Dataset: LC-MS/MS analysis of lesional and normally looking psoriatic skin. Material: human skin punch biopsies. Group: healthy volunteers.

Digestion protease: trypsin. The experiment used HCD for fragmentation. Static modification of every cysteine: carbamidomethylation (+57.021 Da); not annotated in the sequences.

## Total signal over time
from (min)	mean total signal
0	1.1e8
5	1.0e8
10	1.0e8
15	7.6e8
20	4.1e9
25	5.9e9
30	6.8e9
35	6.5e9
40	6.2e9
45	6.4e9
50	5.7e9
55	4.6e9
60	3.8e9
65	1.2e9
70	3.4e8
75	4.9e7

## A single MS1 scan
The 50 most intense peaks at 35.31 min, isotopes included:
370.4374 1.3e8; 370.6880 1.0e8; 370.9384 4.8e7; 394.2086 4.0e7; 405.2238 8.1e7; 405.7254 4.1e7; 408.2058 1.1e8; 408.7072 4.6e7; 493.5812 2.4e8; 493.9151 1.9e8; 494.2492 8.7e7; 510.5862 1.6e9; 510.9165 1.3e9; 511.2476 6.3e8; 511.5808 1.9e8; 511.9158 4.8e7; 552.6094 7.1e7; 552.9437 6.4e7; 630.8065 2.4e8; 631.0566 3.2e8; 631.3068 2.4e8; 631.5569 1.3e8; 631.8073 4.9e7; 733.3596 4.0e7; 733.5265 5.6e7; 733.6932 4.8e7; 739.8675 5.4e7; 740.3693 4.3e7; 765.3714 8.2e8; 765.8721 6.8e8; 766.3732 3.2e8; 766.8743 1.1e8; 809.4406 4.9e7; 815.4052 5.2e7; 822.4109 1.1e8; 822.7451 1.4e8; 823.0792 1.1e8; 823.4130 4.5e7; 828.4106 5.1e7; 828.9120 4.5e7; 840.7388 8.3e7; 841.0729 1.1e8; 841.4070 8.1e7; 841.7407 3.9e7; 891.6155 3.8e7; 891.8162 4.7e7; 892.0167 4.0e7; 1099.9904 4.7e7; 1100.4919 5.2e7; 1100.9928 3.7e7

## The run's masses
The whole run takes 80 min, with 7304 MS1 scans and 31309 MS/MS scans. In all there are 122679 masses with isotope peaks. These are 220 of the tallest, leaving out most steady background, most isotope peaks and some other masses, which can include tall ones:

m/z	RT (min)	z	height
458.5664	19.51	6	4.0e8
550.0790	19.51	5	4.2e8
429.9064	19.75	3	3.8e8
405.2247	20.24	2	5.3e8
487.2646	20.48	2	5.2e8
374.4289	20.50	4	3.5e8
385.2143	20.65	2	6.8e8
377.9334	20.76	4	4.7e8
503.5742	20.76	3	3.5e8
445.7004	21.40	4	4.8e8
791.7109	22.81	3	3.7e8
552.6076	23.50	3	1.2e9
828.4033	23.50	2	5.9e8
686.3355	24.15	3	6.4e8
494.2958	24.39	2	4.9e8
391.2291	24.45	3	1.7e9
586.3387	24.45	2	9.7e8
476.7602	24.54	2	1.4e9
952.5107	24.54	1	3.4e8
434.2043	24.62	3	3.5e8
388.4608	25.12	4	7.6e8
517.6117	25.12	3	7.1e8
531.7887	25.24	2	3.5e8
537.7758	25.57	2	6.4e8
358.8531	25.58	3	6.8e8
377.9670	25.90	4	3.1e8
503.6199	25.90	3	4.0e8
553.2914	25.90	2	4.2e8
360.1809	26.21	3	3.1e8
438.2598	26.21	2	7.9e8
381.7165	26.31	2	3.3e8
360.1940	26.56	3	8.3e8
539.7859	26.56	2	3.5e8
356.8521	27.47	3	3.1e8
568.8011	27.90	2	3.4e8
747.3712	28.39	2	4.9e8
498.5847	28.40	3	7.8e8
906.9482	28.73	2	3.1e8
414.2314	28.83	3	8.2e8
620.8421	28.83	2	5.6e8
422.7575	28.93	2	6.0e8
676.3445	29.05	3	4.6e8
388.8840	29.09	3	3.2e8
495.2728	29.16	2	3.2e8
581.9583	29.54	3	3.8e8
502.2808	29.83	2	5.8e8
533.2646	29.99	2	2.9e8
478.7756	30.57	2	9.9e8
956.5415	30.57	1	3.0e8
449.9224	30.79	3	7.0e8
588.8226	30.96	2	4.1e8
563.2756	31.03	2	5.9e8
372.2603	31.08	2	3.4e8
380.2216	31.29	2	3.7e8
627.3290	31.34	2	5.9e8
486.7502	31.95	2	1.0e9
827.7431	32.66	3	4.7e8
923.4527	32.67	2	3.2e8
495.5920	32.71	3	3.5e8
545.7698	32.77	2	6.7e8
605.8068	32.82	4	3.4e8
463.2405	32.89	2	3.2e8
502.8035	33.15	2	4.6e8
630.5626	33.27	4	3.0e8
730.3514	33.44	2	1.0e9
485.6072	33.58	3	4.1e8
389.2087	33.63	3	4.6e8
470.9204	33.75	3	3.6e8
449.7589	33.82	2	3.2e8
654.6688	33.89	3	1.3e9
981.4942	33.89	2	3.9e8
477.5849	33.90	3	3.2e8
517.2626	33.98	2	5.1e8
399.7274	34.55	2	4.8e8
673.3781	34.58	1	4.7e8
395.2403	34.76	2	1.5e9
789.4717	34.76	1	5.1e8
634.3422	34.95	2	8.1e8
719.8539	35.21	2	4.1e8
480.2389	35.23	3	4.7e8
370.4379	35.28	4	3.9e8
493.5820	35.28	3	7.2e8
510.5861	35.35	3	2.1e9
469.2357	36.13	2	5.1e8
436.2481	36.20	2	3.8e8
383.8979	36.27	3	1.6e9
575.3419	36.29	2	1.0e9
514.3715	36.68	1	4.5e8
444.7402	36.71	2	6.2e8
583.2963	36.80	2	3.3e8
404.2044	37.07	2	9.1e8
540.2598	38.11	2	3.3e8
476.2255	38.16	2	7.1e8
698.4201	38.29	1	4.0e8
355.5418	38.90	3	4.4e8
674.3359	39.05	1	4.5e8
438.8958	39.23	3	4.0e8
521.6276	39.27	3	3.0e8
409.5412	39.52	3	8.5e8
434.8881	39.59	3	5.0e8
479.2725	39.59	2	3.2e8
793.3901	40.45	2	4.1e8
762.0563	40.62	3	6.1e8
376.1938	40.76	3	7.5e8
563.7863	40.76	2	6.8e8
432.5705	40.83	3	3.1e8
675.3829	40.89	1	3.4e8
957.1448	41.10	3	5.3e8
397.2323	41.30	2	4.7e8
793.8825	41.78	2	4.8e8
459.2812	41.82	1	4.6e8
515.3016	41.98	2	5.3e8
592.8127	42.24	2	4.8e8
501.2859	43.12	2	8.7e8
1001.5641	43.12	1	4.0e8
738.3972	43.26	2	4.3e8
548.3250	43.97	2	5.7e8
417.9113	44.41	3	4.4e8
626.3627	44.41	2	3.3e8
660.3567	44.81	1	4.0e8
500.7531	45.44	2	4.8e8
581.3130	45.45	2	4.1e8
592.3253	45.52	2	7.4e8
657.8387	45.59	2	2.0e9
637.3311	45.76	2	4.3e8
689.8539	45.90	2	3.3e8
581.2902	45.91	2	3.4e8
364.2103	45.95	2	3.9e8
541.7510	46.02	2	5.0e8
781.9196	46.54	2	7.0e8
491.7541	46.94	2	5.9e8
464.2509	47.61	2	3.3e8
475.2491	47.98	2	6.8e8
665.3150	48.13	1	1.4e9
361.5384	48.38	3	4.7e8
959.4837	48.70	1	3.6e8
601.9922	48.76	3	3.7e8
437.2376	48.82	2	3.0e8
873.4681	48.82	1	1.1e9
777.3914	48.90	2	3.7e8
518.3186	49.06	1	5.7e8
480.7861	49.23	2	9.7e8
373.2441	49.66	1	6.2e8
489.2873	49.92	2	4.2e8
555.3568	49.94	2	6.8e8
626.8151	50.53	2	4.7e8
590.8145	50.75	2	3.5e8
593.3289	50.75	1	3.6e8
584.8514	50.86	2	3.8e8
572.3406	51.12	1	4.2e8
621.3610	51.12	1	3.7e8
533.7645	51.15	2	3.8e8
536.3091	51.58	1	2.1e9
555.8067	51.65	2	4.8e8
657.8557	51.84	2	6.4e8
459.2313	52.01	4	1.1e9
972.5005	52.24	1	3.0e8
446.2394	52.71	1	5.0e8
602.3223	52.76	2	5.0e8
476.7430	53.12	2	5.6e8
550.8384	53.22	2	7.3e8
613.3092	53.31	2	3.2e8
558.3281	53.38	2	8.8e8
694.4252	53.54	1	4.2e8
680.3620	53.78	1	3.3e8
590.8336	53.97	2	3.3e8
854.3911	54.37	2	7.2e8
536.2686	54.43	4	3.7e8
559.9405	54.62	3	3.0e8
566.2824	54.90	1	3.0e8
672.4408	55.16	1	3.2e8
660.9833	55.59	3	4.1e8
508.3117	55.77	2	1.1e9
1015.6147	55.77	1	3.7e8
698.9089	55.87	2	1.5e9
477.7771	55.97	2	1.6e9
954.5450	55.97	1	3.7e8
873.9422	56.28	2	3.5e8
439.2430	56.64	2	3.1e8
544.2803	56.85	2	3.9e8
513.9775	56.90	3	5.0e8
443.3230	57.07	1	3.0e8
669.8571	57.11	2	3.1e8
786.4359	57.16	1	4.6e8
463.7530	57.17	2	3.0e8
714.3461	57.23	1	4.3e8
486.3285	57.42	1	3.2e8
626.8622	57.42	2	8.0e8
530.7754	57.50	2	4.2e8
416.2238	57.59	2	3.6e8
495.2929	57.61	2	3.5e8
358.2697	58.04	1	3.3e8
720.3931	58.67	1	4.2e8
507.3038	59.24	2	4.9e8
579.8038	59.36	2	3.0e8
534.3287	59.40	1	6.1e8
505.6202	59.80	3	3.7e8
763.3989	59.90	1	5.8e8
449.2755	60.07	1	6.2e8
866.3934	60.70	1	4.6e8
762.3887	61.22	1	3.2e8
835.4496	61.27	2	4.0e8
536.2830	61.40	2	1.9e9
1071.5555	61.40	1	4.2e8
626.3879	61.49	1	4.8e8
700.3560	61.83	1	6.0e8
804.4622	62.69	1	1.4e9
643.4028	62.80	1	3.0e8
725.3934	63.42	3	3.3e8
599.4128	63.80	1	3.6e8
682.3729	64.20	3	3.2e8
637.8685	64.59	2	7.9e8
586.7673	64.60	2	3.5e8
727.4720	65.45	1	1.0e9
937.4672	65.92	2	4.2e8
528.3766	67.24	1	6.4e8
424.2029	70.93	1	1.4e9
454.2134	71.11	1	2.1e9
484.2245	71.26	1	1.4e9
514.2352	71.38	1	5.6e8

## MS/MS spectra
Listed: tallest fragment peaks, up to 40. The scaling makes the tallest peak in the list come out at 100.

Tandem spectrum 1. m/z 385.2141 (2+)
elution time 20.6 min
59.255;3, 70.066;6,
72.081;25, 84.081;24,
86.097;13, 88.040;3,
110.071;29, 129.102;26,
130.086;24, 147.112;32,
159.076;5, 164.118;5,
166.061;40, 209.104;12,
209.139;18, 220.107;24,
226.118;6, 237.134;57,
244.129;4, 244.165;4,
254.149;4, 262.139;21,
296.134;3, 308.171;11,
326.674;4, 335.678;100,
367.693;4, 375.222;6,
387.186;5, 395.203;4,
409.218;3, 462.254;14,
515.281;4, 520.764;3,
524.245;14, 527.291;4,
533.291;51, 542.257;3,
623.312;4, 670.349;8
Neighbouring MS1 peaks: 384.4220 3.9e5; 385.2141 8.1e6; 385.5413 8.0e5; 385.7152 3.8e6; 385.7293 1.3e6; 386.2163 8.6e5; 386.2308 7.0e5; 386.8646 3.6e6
Rank 1: VHASLDK
ID confidence: very high, 99%
Ion assignments: 72.08 = imm. V | 84.08 = imm. K-17 | 86.10 = imm. L/I | 88.04 = imm. D | 110.07 = imm. H | 129.10 = y1-18 | 130.09 = y1-17 | 147.11 = y1 | 159.08 = internal AS | 209.10 = internal HA | 209.14 = a2 | 237.13 = b2 | 244.13 = y2-18 | 262.14 = y2 | 296.13 = internal HAS | 308.17 = b3 | 326.67 = y6-18(2+) | 335.68 = y6(2+) | 375.22 = y3 | 387.19 = internal ASLD | 395.20 = b4 | 409.22 = internal HASL | 462.25 = y4 | 515.28 = y5-18 | 533.29 = y5 | 623.31 = b6 | 670.35 = y6

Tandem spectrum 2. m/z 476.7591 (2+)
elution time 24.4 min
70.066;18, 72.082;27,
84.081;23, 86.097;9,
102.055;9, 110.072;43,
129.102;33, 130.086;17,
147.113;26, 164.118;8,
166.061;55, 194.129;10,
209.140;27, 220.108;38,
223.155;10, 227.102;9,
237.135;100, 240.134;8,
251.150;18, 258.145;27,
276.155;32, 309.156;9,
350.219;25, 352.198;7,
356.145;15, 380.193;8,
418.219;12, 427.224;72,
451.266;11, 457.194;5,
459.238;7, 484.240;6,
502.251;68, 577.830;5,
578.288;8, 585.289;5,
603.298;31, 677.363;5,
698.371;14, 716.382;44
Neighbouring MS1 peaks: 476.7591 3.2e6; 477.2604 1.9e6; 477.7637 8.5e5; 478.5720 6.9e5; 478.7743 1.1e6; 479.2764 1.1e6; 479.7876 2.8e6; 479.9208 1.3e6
Rank 1: VHLTPEEK
ID confidence: very high, 99%
Ion assignments: 70.07 = imm. P | 72.08 = imm. V | 84.08 = imm. K-17 | 86.10 = imm. L/I | 102.06 = imm. E | 110.07 = imm. H | 129.10 = y1-18 | 130.09 = y1-17 | 147.11 = y1 | 209.14 = a2 | 223.16 = internal HL-28 | 227.10 = internal PE | 237.14 = b2 | 251.15 = internal HL | 258.15 = y2-18 | 276.16 = y2 | 350.22 = b3 | 352.20 = internal HLT | 356.15 = internal PEE | 418.22 = y7-18(2+) | 427.22 = y7(2+) | 451.27 = b4 | 457.19 = internal TPEE | 484.24 = y4-18 | 502.25 = y4 | 585.29 = y5-18 | 603.30 = y5 | 677.36 = b6 | 698.37 = y6-18 | 716.38 = y6

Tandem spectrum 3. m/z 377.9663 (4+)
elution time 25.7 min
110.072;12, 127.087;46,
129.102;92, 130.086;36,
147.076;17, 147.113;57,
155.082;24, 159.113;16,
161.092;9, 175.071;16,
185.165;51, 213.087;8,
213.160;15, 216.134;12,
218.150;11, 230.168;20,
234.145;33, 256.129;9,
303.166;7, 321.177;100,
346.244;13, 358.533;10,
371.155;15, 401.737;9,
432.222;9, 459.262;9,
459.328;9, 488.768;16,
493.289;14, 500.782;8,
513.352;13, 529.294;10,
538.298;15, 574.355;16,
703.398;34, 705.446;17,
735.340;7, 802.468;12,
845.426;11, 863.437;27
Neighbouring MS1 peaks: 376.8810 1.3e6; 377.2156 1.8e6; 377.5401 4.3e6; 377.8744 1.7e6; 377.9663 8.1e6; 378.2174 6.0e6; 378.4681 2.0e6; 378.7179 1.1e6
Rank 1: VLKQVHPDTGISSK
ID confidence: very high, 99%
Ion assignments: 110.07 = imm. H | 129.10 = y1-18 | 130.09 = y1-17 | 147.08 = internal SS-28 | 147.11 = y1 | 161.09 = y3(2+) | 175.07 = internal SS | 185.17 = a2 | 213.09 = internal PD | 213.16 = b2 | 216.13 = y2-18 | 234.15 = y2 | 303.17 = y3-18 | 321.18 = y3 | 371.16 = internal PDTG | 459.26 = b8(2+) | 493.29 = internal KQVH | 500.78 = b9-18(2+) | 529.29 = b10-18(2+) | 538.30 = b10(2+) | 705.45 = b6

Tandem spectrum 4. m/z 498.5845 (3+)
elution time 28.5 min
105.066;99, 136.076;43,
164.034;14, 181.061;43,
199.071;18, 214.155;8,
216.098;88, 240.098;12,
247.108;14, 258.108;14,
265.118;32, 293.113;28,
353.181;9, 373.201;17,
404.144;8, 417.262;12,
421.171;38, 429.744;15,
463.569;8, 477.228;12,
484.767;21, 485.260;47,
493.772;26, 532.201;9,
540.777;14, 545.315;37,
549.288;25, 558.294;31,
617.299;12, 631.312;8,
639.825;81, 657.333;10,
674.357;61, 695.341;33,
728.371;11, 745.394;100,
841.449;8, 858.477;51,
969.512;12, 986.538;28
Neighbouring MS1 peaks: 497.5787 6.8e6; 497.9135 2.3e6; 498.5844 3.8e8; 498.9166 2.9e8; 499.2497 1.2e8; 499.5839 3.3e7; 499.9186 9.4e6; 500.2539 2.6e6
Rank 1: SQYEQLAEQNRK
ID confidence: very high, 99%
Ion assignments: 136.08 = imm. Y | 199.07 = b2-17 | 216.10 = b2 | 240.10 = internal EQ-18 | 258.11 = internal EQ | 265.12 = internal YE-28 | 293.11 = internal YE | 373.20 = y6(2+) | 421.17 = internal QYE | 429.74 = y7(2+) | 484.77 = y8-18(2+) | 485.26 = y8-17(2+) | 493.77 = y8(2+) | 545.32 = y4 | 549.29 = y9-18(2+) | 558.29 = y9(2+) | 631.31 = y10-17(2+) | 639.83 = y10(2+) | 657.33 = y5-17 | 674.36 = y5 | 695.34 = y11-17(2+) | 728.37 = y6-17 | 745.39 = y6 | 841.45 = y7-17 | 858.48 = y7 | 969.51 = y8-17 | 986.54 = y8

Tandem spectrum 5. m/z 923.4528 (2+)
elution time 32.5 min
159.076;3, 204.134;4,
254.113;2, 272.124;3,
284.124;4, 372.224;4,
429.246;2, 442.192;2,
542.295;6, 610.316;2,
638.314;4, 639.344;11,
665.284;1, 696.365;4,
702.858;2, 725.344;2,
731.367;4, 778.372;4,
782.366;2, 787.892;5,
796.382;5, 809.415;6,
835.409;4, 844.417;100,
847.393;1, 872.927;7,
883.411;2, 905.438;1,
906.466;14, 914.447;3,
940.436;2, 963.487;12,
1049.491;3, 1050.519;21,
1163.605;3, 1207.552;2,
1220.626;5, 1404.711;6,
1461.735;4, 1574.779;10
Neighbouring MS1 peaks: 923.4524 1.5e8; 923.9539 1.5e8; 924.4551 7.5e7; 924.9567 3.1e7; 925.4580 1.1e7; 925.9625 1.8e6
Rank 1: TGP(+15.99)P(+15.99)GPSGISGPP(+15.99)GPP(+15.99)GPAGK
ID confidence: high, 90%
Ion assignments: 159.08 = b2 | 204.13 = y2 | 254.11 = b3-18 | 272.12 = b3 | 284.12 = internal GP(+15.99)P(+15.99) | 372.22 = y4 | 429.25 = y5 | 442.19 = b5 | 542.30 = y6 | 639.34 = y7 | 665.28 = b8-18 | 696.37 = y8 | 702.86 = y16(2+) | 731.37 = y17(2+) | 778.37 = b9-18 | 787.89 = y18(2+) | 796.38 = b9 | 809.42 = y9 | 835.41 = y19-18(2+) | 844.42 = y19(2+) | 872.93 = y20(2+) | 883.41 = b10 | 906.47 = y10 | 914.45 = precursor-18(2+) | 940.44 = b11 | 963.49 = y11 | 1050.52 = y12 | 1163.61 = y13 | 1207.55 = b14 | 1220.63 = y14 | 1404.71 = y16 | 1461.74 = y17 | 1574.78 = y18

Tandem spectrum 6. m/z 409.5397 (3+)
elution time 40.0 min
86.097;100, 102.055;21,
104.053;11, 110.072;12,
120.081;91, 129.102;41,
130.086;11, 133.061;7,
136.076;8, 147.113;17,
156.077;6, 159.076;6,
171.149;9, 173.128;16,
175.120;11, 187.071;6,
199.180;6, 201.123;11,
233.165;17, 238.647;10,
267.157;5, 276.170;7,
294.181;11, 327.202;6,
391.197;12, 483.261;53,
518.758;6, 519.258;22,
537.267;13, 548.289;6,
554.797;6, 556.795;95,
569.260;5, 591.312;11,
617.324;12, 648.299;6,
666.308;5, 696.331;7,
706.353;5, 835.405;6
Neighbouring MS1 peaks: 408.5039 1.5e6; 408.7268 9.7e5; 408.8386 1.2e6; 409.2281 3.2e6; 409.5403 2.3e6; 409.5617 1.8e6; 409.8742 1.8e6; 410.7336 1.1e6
Rank 1: FKDLGEENFK
ID confidence: very high, 99%
Ion assignments: 86.10 = imm. L/I | 102.06 = imm. E | 120.08 = imm. F | 129.10 = y1-18 | 130.09 = y1-17 | 147.11 = y1 | 159.08 = internal GE-28 | 187.07 = internal GE | 276.17 = b2 | 294.18 = y2 | 391.20 = b3 | 519.26 = y4-18 | 537.27 = y4 | 648.30 = y5-18 | 666.31 = y5

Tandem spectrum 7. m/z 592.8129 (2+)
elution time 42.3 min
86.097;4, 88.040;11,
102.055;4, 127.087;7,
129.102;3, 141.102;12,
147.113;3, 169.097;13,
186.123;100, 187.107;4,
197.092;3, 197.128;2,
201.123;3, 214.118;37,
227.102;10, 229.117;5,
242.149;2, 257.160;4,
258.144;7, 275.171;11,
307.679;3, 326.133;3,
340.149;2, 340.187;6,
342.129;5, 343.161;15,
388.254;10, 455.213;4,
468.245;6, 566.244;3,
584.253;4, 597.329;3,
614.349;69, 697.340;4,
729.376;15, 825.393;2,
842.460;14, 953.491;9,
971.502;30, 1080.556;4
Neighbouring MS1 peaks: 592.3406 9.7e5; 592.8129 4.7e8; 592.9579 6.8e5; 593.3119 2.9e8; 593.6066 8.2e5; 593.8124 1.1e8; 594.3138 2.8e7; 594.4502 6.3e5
Rank 1: NVELDPEIQK
ID confidence: low, 50%
Close rivals: NVEIDPEIQK - low, 50%
Ion assignments, assuming the first: 86.10 = imm. L/I | 88.04 = imm. D | 102.06 = imm. E | 129.10 = y1-18 | 147.11 = y1 | 186.12 = a2 | 197.09 = b2-17 | 201.12 = internal VE-28 | 214.12 = b2 | 227.10 = internal PE | 229.12 = internal VE | 242.15 = internal IQ | 257.16 = y2-18 | 258.14 = y2-17 | 275.17 = y2 | 307.68 = y5(2+) | 326.13 = b3-17 | 340.19 = internal PEI | 342.13 = internal DPE | 343.16 = b3 | 388.25 = y3 | 455.21 = internal ELDP | 468.25 = internal PEIQ | 614.35 = y5 | 729.38 = y6 | 842.46 = y7 | 953.49 = y8-18 | 971.50 = y8

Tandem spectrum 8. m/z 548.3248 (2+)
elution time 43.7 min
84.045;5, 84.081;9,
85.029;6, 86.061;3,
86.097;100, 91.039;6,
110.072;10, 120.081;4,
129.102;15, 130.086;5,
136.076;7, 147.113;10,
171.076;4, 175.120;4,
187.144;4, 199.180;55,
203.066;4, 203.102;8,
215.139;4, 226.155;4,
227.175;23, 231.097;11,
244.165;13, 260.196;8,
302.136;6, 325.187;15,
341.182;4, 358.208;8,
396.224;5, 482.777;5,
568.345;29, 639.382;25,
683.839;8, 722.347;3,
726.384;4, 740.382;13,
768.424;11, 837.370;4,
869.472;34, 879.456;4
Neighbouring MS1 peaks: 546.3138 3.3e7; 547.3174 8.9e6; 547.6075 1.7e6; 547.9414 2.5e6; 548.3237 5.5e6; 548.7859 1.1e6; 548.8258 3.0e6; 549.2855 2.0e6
Rank 1: LLTEAPLNPK
ID confidence: very high, 99%
Ion assignments: 84.05 = imm. E-18 | 84.08 = imm. K-17 | 86.10 = imm. L/I | 129.10 = y1-18 | 130.09 = y1-17 | 147.11 = y1 | 187.14 = internal LT-28 | 199.18 = a2 | 203.10 = internal TE-28 | 215.14 = internal LT | 226.16 = y2-18 | 227.18 = b2 | 231.10 = internal TE | 244.17 = y2 | 302.14 = internal TEA | 325.19 = internal PLN | 341.18 = y3-17 | 358.21 = y3 | 396.22 = internal APLN | 482.78 = y9-18(2+) | 568.35 = y5 | 639.38 = y6 | 768.42 = y7 | 869.47 = y8

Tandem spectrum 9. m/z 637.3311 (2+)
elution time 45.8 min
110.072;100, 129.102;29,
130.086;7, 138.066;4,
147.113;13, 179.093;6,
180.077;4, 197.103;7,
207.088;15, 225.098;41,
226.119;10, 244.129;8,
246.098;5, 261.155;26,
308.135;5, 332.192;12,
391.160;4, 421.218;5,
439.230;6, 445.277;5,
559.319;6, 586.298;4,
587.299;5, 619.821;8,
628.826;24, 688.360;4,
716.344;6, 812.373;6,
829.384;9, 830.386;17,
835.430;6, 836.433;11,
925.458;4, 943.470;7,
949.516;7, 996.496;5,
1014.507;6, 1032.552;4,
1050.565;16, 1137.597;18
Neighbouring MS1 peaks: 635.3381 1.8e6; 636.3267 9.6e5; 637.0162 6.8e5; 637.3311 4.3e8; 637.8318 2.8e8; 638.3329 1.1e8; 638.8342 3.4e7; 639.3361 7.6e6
Rank 1: HSTIFENLANK
ID confidence: very high, 99%
Ion assignments: 110.07 = imm. H | 129.10 = y1-18 | 130.09 = y1-17 | 147.11 = y1 | 197.10 = a2 | 207.09 = b2-18 | 225.10 = b2 | 244.13 = y2-17 | 261.16 = y2 | 308.14 = b3-18 | 332.19 = y3 | 391.16 = internal FEN | 421.22 = b4-18 | 439.23 = b4 | 445.28 = y4 | 559.32 = y5 | 586.30 = b5 | 688.36 = y6 | 829.38 = b7 | 835.43 = y7

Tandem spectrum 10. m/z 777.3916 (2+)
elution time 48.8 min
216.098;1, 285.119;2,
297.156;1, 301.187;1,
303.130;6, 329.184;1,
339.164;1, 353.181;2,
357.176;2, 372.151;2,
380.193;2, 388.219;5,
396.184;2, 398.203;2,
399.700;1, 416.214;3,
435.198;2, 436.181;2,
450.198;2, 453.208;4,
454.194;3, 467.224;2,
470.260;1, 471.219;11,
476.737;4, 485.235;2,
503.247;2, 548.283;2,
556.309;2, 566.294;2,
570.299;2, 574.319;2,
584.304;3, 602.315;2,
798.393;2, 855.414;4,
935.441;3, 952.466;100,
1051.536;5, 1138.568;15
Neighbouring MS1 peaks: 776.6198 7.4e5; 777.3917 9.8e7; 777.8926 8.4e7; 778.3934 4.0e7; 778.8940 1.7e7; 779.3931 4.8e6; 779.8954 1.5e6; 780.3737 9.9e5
Rank 1: STGGISVPGPMGPSGPR
ID confidence: very high, 99%
Ion assignments: 216.10 = internal TGG | 285.12 = b4-18 | 303.13 = b4 | 329.18 = internal TGGI | 339.16 = internal PSGP | 388.22 = a5 | 398.20 = b5-18 | 399.70 = y8(2+) | 416.21 = b5 | 476.74 = y10(2+) | 485.24 = b6-18 | 503.25 = b6 | 570.30 = y6 | 574.32 = a7 | 584.30 = b7-18 | 602.32 = b7 | 798.39 = y8 | 855.41 = y9 | 935.44 = y10-17 | 952.47 = y10 | 1051.54 = y11

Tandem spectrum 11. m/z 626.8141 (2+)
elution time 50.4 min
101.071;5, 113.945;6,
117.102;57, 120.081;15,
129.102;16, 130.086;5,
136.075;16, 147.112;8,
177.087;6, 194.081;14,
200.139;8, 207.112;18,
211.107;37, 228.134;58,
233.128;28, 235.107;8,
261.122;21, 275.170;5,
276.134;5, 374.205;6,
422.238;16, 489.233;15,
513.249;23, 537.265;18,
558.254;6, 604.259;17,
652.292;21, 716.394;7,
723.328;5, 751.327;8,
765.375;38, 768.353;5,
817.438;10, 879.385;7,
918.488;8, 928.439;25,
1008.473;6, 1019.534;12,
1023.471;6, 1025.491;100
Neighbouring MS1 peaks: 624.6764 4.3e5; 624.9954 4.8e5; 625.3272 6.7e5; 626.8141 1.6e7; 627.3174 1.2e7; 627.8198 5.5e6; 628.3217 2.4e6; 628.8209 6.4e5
Rank 1: VQPYLDDFQK
ID confidence: very high, 99%
Ion assignments: 101.07 = imm. Q | 120.08 = imm. F | 129.10 = y1-18 | 130.09 = y1-17 | 136.08 = imm. Y | 147.11 = y1 | 200.14 = a2 | 211.11 = b2-17 | 228.13 = b2 | 233.13 = internal PY-28 | 261.12 = internal PY | 275.17 = y2 | 276.13 = internal FQ | 374.21 = internal PYL | 422.24 = y3 | 489.23 = internal PYLD | 513.25 = y8(2+) | 537.27 = y4 | 604.26 = internal PYLDD | 652.29 = y5 | 751.33 = internal PYLDDF | 765.38 = y6 | 928.44 = y7 | 1008.47 = y8-17 | 1025.49 = y8

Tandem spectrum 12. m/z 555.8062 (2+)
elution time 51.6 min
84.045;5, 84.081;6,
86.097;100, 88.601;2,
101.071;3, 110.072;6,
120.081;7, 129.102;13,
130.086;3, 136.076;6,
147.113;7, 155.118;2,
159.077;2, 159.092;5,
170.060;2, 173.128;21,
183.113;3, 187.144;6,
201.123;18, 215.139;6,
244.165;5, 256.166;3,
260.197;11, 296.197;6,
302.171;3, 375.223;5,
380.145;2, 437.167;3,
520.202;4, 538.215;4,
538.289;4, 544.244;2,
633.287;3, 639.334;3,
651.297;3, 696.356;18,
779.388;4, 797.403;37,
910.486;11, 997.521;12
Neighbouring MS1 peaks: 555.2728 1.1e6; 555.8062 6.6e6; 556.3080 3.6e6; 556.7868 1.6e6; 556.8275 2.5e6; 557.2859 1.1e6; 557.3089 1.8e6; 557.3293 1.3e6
Rank 1: LSITGTYDLK
ID confidence: very high, 99%
Ion assignments: 84.08 = imm. K-17 | 86.10 = imm. L/I | 129.10 = y1-18 | 130.09 = y1-17 | 136.08 = imm. Y | 147.11 = y1 | 159.08 = internal TG | 173.13 = a2 | 183.11 = b2-18 | 187.14 = internal IT-28 | 201.12 = b2 | 215.14 = internal IT | 260.20 = y2 | 296.20 = b3-18 | 302.17 = internal SIT | 375.22 = y3 | 380.15 = internal TYD | 437.17 = internal GTYD | 538.29 = y4 | 639.33 = y5 | 696.36 = y6 | 779.39 = y7-18 | 797.40 = y7 | 910.49 = y8 | 997.52 = y9

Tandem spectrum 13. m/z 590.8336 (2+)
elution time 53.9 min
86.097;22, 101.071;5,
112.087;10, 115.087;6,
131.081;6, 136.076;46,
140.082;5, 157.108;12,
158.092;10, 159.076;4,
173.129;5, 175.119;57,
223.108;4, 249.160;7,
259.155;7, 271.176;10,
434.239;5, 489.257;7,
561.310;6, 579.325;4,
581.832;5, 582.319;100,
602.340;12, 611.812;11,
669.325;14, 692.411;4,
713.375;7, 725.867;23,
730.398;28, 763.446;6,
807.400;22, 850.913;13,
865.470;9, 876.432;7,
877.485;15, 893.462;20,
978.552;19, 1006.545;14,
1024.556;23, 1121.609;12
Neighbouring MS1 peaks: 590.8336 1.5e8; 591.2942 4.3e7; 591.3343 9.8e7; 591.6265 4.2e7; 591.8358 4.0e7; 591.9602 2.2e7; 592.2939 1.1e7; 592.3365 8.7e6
Rank 1: RFNALQYLR
ID confidence: very high, 99%
Ion assignments: 86.10 = imm. L/I | 101.07 = imm. Q | 112.09 = imm. R-17 | 136.08 = imm. Y | 157.11 = y1-18 | 158.09 = y1-17 | 175.12 = y1 | 271.18 = y2-17 | 434.24 = y3-17 | 489.26 = b4 | 561.31 = y4-18 | 579.33 = y4 | 581.83 = precursor-18(2+) | 582.32 = precursor-17(2+) | 602.34 = b5 | 692.41 = y5 | 713.38 = b6-17 | 730.40 = b6 | 763.45 = y6 | 865.47 = a7 | 876.43 = b7-17 | 877.49 = y7 | 893.46 = b7 | 978.55 = a8 | 1006.55 = b8 | 1024.56 = y8

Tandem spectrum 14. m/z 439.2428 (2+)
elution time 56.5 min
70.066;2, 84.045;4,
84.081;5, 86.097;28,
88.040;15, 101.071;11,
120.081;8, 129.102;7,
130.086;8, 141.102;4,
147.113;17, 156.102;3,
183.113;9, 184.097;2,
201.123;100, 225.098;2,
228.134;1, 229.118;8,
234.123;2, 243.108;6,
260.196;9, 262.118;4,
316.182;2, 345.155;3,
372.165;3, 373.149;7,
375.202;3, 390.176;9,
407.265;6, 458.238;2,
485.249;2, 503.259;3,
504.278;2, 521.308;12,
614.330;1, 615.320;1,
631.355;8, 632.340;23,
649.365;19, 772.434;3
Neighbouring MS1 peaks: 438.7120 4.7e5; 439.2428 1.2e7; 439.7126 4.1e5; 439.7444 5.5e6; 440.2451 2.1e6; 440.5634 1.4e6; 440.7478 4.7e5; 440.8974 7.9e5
Rank 1: DLQNFLK
ID confidence: very high, 99%
Ion assignments: 84.05 = imm. Q-17 | 84.08 = imm. K-17 | 86.10 = imm. L/I | 88.04 = a1 | 101.07 = imm. Q | 120.08 = imm. F | 129.10 = y1-18 | 130.09 = y1-17 | 147.11 = y1 | 201.12 = a2 | 229.12 = b2 | 234.12 = internal NF-28 | 243.11 = internal QN | 260.20 = y2 | 262.12 = internal NF | 375.20 = internal NFL | 390.18 = internal QNF | 407.27 = y3 | 503.26 = internal LQNF | 504.28 = y4-17 | 521.31 = y4 | 632.34 = y5-17 | 649.37 = y5

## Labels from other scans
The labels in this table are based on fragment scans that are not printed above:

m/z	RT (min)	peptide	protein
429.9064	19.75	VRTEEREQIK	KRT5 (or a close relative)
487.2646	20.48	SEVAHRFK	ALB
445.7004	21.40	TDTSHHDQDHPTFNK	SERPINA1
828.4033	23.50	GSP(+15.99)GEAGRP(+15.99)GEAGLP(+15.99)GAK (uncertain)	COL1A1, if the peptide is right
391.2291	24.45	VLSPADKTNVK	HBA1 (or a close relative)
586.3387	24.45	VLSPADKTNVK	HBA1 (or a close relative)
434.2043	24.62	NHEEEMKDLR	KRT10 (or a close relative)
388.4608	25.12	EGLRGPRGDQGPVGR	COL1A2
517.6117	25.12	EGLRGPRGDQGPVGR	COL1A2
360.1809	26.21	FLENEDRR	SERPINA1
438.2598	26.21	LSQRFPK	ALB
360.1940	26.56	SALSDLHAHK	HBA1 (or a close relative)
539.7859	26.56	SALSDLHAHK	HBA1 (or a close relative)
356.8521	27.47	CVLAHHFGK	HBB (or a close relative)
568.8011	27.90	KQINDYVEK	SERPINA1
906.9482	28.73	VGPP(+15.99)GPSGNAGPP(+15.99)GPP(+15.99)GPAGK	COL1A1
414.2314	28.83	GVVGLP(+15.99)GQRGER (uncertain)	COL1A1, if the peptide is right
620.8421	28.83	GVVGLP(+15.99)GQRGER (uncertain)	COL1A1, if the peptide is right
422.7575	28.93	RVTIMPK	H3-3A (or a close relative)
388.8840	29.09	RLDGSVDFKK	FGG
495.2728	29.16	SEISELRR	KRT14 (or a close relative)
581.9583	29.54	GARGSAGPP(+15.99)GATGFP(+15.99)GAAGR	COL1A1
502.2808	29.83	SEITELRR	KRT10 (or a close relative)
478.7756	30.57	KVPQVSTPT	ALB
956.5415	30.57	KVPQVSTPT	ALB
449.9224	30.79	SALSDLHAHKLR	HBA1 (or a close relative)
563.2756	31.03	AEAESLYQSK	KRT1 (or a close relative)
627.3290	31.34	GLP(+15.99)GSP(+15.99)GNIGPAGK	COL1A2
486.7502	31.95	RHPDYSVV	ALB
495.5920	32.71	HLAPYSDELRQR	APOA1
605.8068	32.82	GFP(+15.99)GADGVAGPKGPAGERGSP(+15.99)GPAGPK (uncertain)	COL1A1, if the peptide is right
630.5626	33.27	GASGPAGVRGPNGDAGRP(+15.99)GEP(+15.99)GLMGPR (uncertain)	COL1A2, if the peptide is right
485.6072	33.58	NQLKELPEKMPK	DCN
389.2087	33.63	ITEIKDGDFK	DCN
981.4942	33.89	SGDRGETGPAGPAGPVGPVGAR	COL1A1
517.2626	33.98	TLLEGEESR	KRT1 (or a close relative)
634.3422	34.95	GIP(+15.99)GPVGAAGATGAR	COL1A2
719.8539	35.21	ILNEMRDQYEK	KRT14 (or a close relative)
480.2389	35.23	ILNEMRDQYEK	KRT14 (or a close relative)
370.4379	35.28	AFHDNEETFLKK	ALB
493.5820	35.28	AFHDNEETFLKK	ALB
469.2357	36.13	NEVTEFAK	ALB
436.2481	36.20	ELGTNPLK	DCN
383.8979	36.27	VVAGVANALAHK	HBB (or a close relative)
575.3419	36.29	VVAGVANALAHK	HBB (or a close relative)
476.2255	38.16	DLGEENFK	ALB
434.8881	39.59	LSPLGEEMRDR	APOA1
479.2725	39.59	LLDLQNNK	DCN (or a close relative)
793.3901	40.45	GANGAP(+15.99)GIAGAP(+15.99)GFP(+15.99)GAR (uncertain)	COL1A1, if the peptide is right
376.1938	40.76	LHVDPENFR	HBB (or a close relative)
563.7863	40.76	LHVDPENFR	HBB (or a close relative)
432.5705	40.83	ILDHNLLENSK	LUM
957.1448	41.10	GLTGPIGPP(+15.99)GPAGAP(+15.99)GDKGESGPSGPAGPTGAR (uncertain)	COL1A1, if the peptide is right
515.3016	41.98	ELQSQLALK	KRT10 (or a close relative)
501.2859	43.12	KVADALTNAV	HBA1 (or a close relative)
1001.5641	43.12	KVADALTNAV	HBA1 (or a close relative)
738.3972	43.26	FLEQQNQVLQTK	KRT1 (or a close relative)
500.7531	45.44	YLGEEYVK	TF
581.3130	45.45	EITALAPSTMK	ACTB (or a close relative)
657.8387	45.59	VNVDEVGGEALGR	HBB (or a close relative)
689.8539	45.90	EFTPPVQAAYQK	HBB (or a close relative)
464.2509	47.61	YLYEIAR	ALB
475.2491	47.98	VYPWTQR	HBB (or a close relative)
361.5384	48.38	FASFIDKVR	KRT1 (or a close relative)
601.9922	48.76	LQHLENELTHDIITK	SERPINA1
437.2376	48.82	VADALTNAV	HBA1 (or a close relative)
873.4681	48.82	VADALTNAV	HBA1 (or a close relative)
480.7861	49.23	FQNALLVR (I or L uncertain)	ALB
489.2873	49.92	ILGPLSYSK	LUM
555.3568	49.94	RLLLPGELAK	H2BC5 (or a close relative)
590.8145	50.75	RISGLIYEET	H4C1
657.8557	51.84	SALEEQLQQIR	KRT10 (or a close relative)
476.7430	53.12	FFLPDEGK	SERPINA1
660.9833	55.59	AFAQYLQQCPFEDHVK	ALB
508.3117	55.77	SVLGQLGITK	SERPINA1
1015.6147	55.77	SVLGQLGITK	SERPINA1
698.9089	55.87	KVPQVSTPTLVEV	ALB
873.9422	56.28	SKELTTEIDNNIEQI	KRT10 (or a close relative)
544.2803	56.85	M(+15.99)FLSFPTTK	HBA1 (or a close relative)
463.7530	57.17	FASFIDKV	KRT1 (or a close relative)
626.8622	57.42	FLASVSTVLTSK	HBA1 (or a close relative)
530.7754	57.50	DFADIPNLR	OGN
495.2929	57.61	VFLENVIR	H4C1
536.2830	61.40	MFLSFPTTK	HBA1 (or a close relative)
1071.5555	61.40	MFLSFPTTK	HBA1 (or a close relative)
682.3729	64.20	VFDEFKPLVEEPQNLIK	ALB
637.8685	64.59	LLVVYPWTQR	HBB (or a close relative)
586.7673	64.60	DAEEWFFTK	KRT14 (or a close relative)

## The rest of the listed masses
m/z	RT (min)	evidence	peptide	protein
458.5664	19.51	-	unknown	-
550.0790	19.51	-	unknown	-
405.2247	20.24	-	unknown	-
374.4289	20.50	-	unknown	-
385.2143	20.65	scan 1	VHASLDK	HBA1 (or a close relative)
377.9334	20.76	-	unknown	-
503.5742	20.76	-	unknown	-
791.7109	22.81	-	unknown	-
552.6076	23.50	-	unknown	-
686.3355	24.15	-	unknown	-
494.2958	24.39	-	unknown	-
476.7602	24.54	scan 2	VHLTPEEK	HBB (or a close relative)
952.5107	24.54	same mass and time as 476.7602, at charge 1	VHLTPEEK	HBB (or a close relative)
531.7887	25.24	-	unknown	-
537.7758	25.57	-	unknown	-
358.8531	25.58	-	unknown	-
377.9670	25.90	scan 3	VLKQVHPDTGISSK	H2BC5 (or a close relative)
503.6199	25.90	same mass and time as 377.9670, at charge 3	VLKQVHPDTGISSK	H2BC5 (or a close relative)
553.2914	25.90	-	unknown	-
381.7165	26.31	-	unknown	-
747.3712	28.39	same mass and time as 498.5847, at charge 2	SQYEQLAEQNRK	KRT10 (or a close relative)
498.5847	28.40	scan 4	SQYEQLAEQNRK	KRT10 (or a close relative)
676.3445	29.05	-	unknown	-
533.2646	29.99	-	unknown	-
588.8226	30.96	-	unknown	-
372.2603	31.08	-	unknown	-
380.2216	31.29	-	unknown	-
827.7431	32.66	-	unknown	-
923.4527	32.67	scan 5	TGP(+15.99)P(+15.99)GPSGISGPP(+15.99)GPP(+15.99)GPAGK	COL1A2
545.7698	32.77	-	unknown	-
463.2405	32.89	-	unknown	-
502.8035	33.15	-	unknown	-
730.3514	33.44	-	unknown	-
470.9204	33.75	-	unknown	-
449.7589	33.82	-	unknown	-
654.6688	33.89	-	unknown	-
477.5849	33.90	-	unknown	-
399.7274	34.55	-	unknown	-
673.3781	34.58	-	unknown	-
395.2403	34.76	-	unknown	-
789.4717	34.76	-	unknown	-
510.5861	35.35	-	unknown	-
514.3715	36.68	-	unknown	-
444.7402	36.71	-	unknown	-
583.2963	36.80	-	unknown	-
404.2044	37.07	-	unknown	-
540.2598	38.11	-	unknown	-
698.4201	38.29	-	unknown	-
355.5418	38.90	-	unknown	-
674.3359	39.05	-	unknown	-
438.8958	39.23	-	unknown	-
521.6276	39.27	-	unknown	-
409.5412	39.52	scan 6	FKDLGEENFK	ALB
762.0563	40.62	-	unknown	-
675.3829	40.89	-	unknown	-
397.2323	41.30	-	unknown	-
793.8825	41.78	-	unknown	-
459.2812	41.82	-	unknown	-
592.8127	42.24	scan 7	NVELDPEIQK (I or L uncertain)	KRT1 (or a close relative)
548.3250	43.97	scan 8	LLTEAPLNPK	ACTB (or a close relative)
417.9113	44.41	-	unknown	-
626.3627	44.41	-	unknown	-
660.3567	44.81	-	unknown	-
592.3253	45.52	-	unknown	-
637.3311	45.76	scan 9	HSTIFENLANK	TF
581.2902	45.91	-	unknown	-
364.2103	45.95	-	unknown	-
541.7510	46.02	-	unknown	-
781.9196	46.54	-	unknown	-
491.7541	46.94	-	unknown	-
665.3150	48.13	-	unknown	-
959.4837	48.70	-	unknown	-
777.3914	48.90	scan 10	STGGISVPGPMGPSGPR	COL1A1
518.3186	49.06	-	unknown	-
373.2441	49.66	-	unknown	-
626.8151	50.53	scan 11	VQPYLDDFQK	APOA1
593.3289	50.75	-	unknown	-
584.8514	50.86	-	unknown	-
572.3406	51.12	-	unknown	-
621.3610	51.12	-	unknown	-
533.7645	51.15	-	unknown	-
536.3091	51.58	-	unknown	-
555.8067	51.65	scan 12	LSITGTYDLK	SERPINA1
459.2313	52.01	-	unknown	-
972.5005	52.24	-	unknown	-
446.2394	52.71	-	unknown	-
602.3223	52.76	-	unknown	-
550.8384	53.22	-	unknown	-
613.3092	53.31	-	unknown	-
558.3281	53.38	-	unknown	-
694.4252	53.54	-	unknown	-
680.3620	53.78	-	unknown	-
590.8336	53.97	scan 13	RFNALQYLR	LUM
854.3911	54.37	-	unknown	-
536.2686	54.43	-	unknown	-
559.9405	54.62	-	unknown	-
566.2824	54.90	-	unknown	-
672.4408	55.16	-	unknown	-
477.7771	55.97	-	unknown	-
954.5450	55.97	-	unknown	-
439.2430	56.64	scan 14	DLQNFLK	S100A9
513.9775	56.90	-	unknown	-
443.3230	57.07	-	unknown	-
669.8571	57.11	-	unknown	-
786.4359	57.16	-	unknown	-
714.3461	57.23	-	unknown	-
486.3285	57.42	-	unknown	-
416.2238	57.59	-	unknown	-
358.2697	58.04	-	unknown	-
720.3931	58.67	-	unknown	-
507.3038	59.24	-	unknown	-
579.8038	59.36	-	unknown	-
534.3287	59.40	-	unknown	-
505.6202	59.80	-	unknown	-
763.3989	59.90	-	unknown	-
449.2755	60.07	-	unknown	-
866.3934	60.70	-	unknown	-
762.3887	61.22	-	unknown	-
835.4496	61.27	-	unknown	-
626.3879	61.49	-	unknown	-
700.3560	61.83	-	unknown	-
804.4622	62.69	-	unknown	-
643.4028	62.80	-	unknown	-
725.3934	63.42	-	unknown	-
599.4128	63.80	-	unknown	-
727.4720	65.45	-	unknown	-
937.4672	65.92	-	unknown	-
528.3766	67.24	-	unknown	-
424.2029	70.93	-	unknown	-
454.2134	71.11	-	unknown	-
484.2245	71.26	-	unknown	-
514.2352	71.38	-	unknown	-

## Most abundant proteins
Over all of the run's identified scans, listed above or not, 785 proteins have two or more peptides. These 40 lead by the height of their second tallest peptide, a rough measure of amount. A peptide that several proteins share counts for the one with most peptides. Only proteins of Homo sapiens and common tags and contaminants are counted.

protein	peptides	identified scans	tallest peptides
Hemoglobin subunit beta (HBB, P68871)	49	112	2.0e9 1.6e9 1.4e9
Albumin (ALB, P02768)	108	180	1.7e9 1.5e9 1.0e9
Hemoglobin subunit alpha (HBA1, P69905)	64	130	1.9e9 1.0e9 9.7e8
Keratin, type I cytoskeletal 10 (KRT10, P13645)	99	169	1.0e9 7.8e8 6.4e8
Collagen alpha-2(I) chain (COL1A2, P08123)	77	155	8.1e8 7.4e8 7.1e8
Collagen alpha-1(I) chain (COL1A1, P02452)	101	288	8.2e8 5.9e8 5.3e8
Alpha-1-antitrypsin (SERPINA1, P01009)	74	118	1.1e9 5.6e8 4.8e8
Histone H3.3 (H3-3A, P84243)	13	22	6.0e8 5.6e8 2.9e8
Histone H2B type 1-D (H2BC5, P58876) (or a close relative)	18	26	6.8e8 5.4e8 3.1e8
Keratin, type II cytoskeletal 1 (KRT1, P04264)	101	156	5.9e8 5.1e8 4.8e8
Apolipoprotein A-I (APOA1, P02647)	55	89	5.0e8 4.7e8 4.3e8
Serotransferrin (TF, P02787)	50	95	4.8e8 4.3e8 2.1e8
Keratin, type I cytoskeletal 14 (KRT14, P02533)	76	120	6.3e8 4.1e8 3.5e8
Actin, cytoplasmic 1 (ACTB, P60709)	60	94	5.7e8 4.1e8 3.6e8
Decorin (DCN, P07585)	41	81	4.6e8 4.1e8 3.8e8
Keratin, type II cytoskeletal 5 (KRT5, P13647)	65	89	3.8e8 3.5e8 2.7e8
Histone H4 (H4C1, P62805)	13	18	3.5e8 3.5e8 2.2e8
Lumican (LUM, P51884)	39	60	4.2e8 3.3e8 3.1e8
Mimecan (OGN, P20774)	20	35	4.2e8 2.7e8 1.1e8
Haptoglobin (HP, P00738)	24	33	2.9e8 2.7e8 1.6e8
Immunoglobulin gamma-1 heavy chain (P0DOX5)	42	99	6.4e8 2.5e8 1.7e8
Protein S100-A8 (S100A8, P05109)	10	15	2.8e8 2.3e8 6.9e7
Vimentin (VIM, P08670)	84	141	2.4e8 2.1e8 1.9e8
Annexin A2 (ANXA2, P07355)	43	56	1.9e8 1.7e8 1.4e8
Histone H2A type 1-C (H2AC6, Q93077) (or a close relative)	14	15	4.1e8 1.6e8 1.6e8
Apolipoprotein A-II (APOA2, P02652)	7	13	1.8e8 1.6e8 1.5e8
Prolargin (PRELP, P51888)	28	43	1.9e8 1.5e8 1.2e8
Protein S100-A9 (S100A9, P06702)	20	37	3.1e8 1.5e8 1.4e8
Galectin-7 (LGALS7, P47929)	25	38	2.0e8 1.4e8 1.3e8
Immunoglobulin kappa light chain (P0DOX7) (or a close relative)	17	34	1.5e8 1.3e8 1.1e8
Collagen alpha-3(VI) chain (COL6A3, P12111)	149	194	1.4e8 1.2e8 1.1e8
Immunoglobulin heavy constant alpha 1 (IGHA1, P01876)	12	12	1.2e8 1.1e8 7.2e7
Transthyretin (TTR, P02766)	12	16	1.2e8 1.0e8 9.0e7
Complement C3 (C3, P01024)	111	143	1.1e8 9.7e7 7.9e7
Heat shock protein beta-1 (HSPB1, P04792)	20	28	1.5e8 9.3e7 6.5e7
Prelamin-A/C (LMNA, P02545)	55	82	1.4e8 9.1e7 7.6e7
Collagen alpha-1(VI) chain (COL6A1, P12109)	57	75	1.5e8 8.8e7 8.8e7
Collagen alpha-1(III) chain (COL3A1, P02461)	38	67	1.1e8 8.8e7 6.4e7
Fibrinogen gamma chain (FGG, P02679)	40	53	3.2e8 7.7e7 6.1e7
Peptidyl-prolyl cis-trans isomerase A (PPIA, P62937)	19	26	9.8e7 7.6e7 7.2e7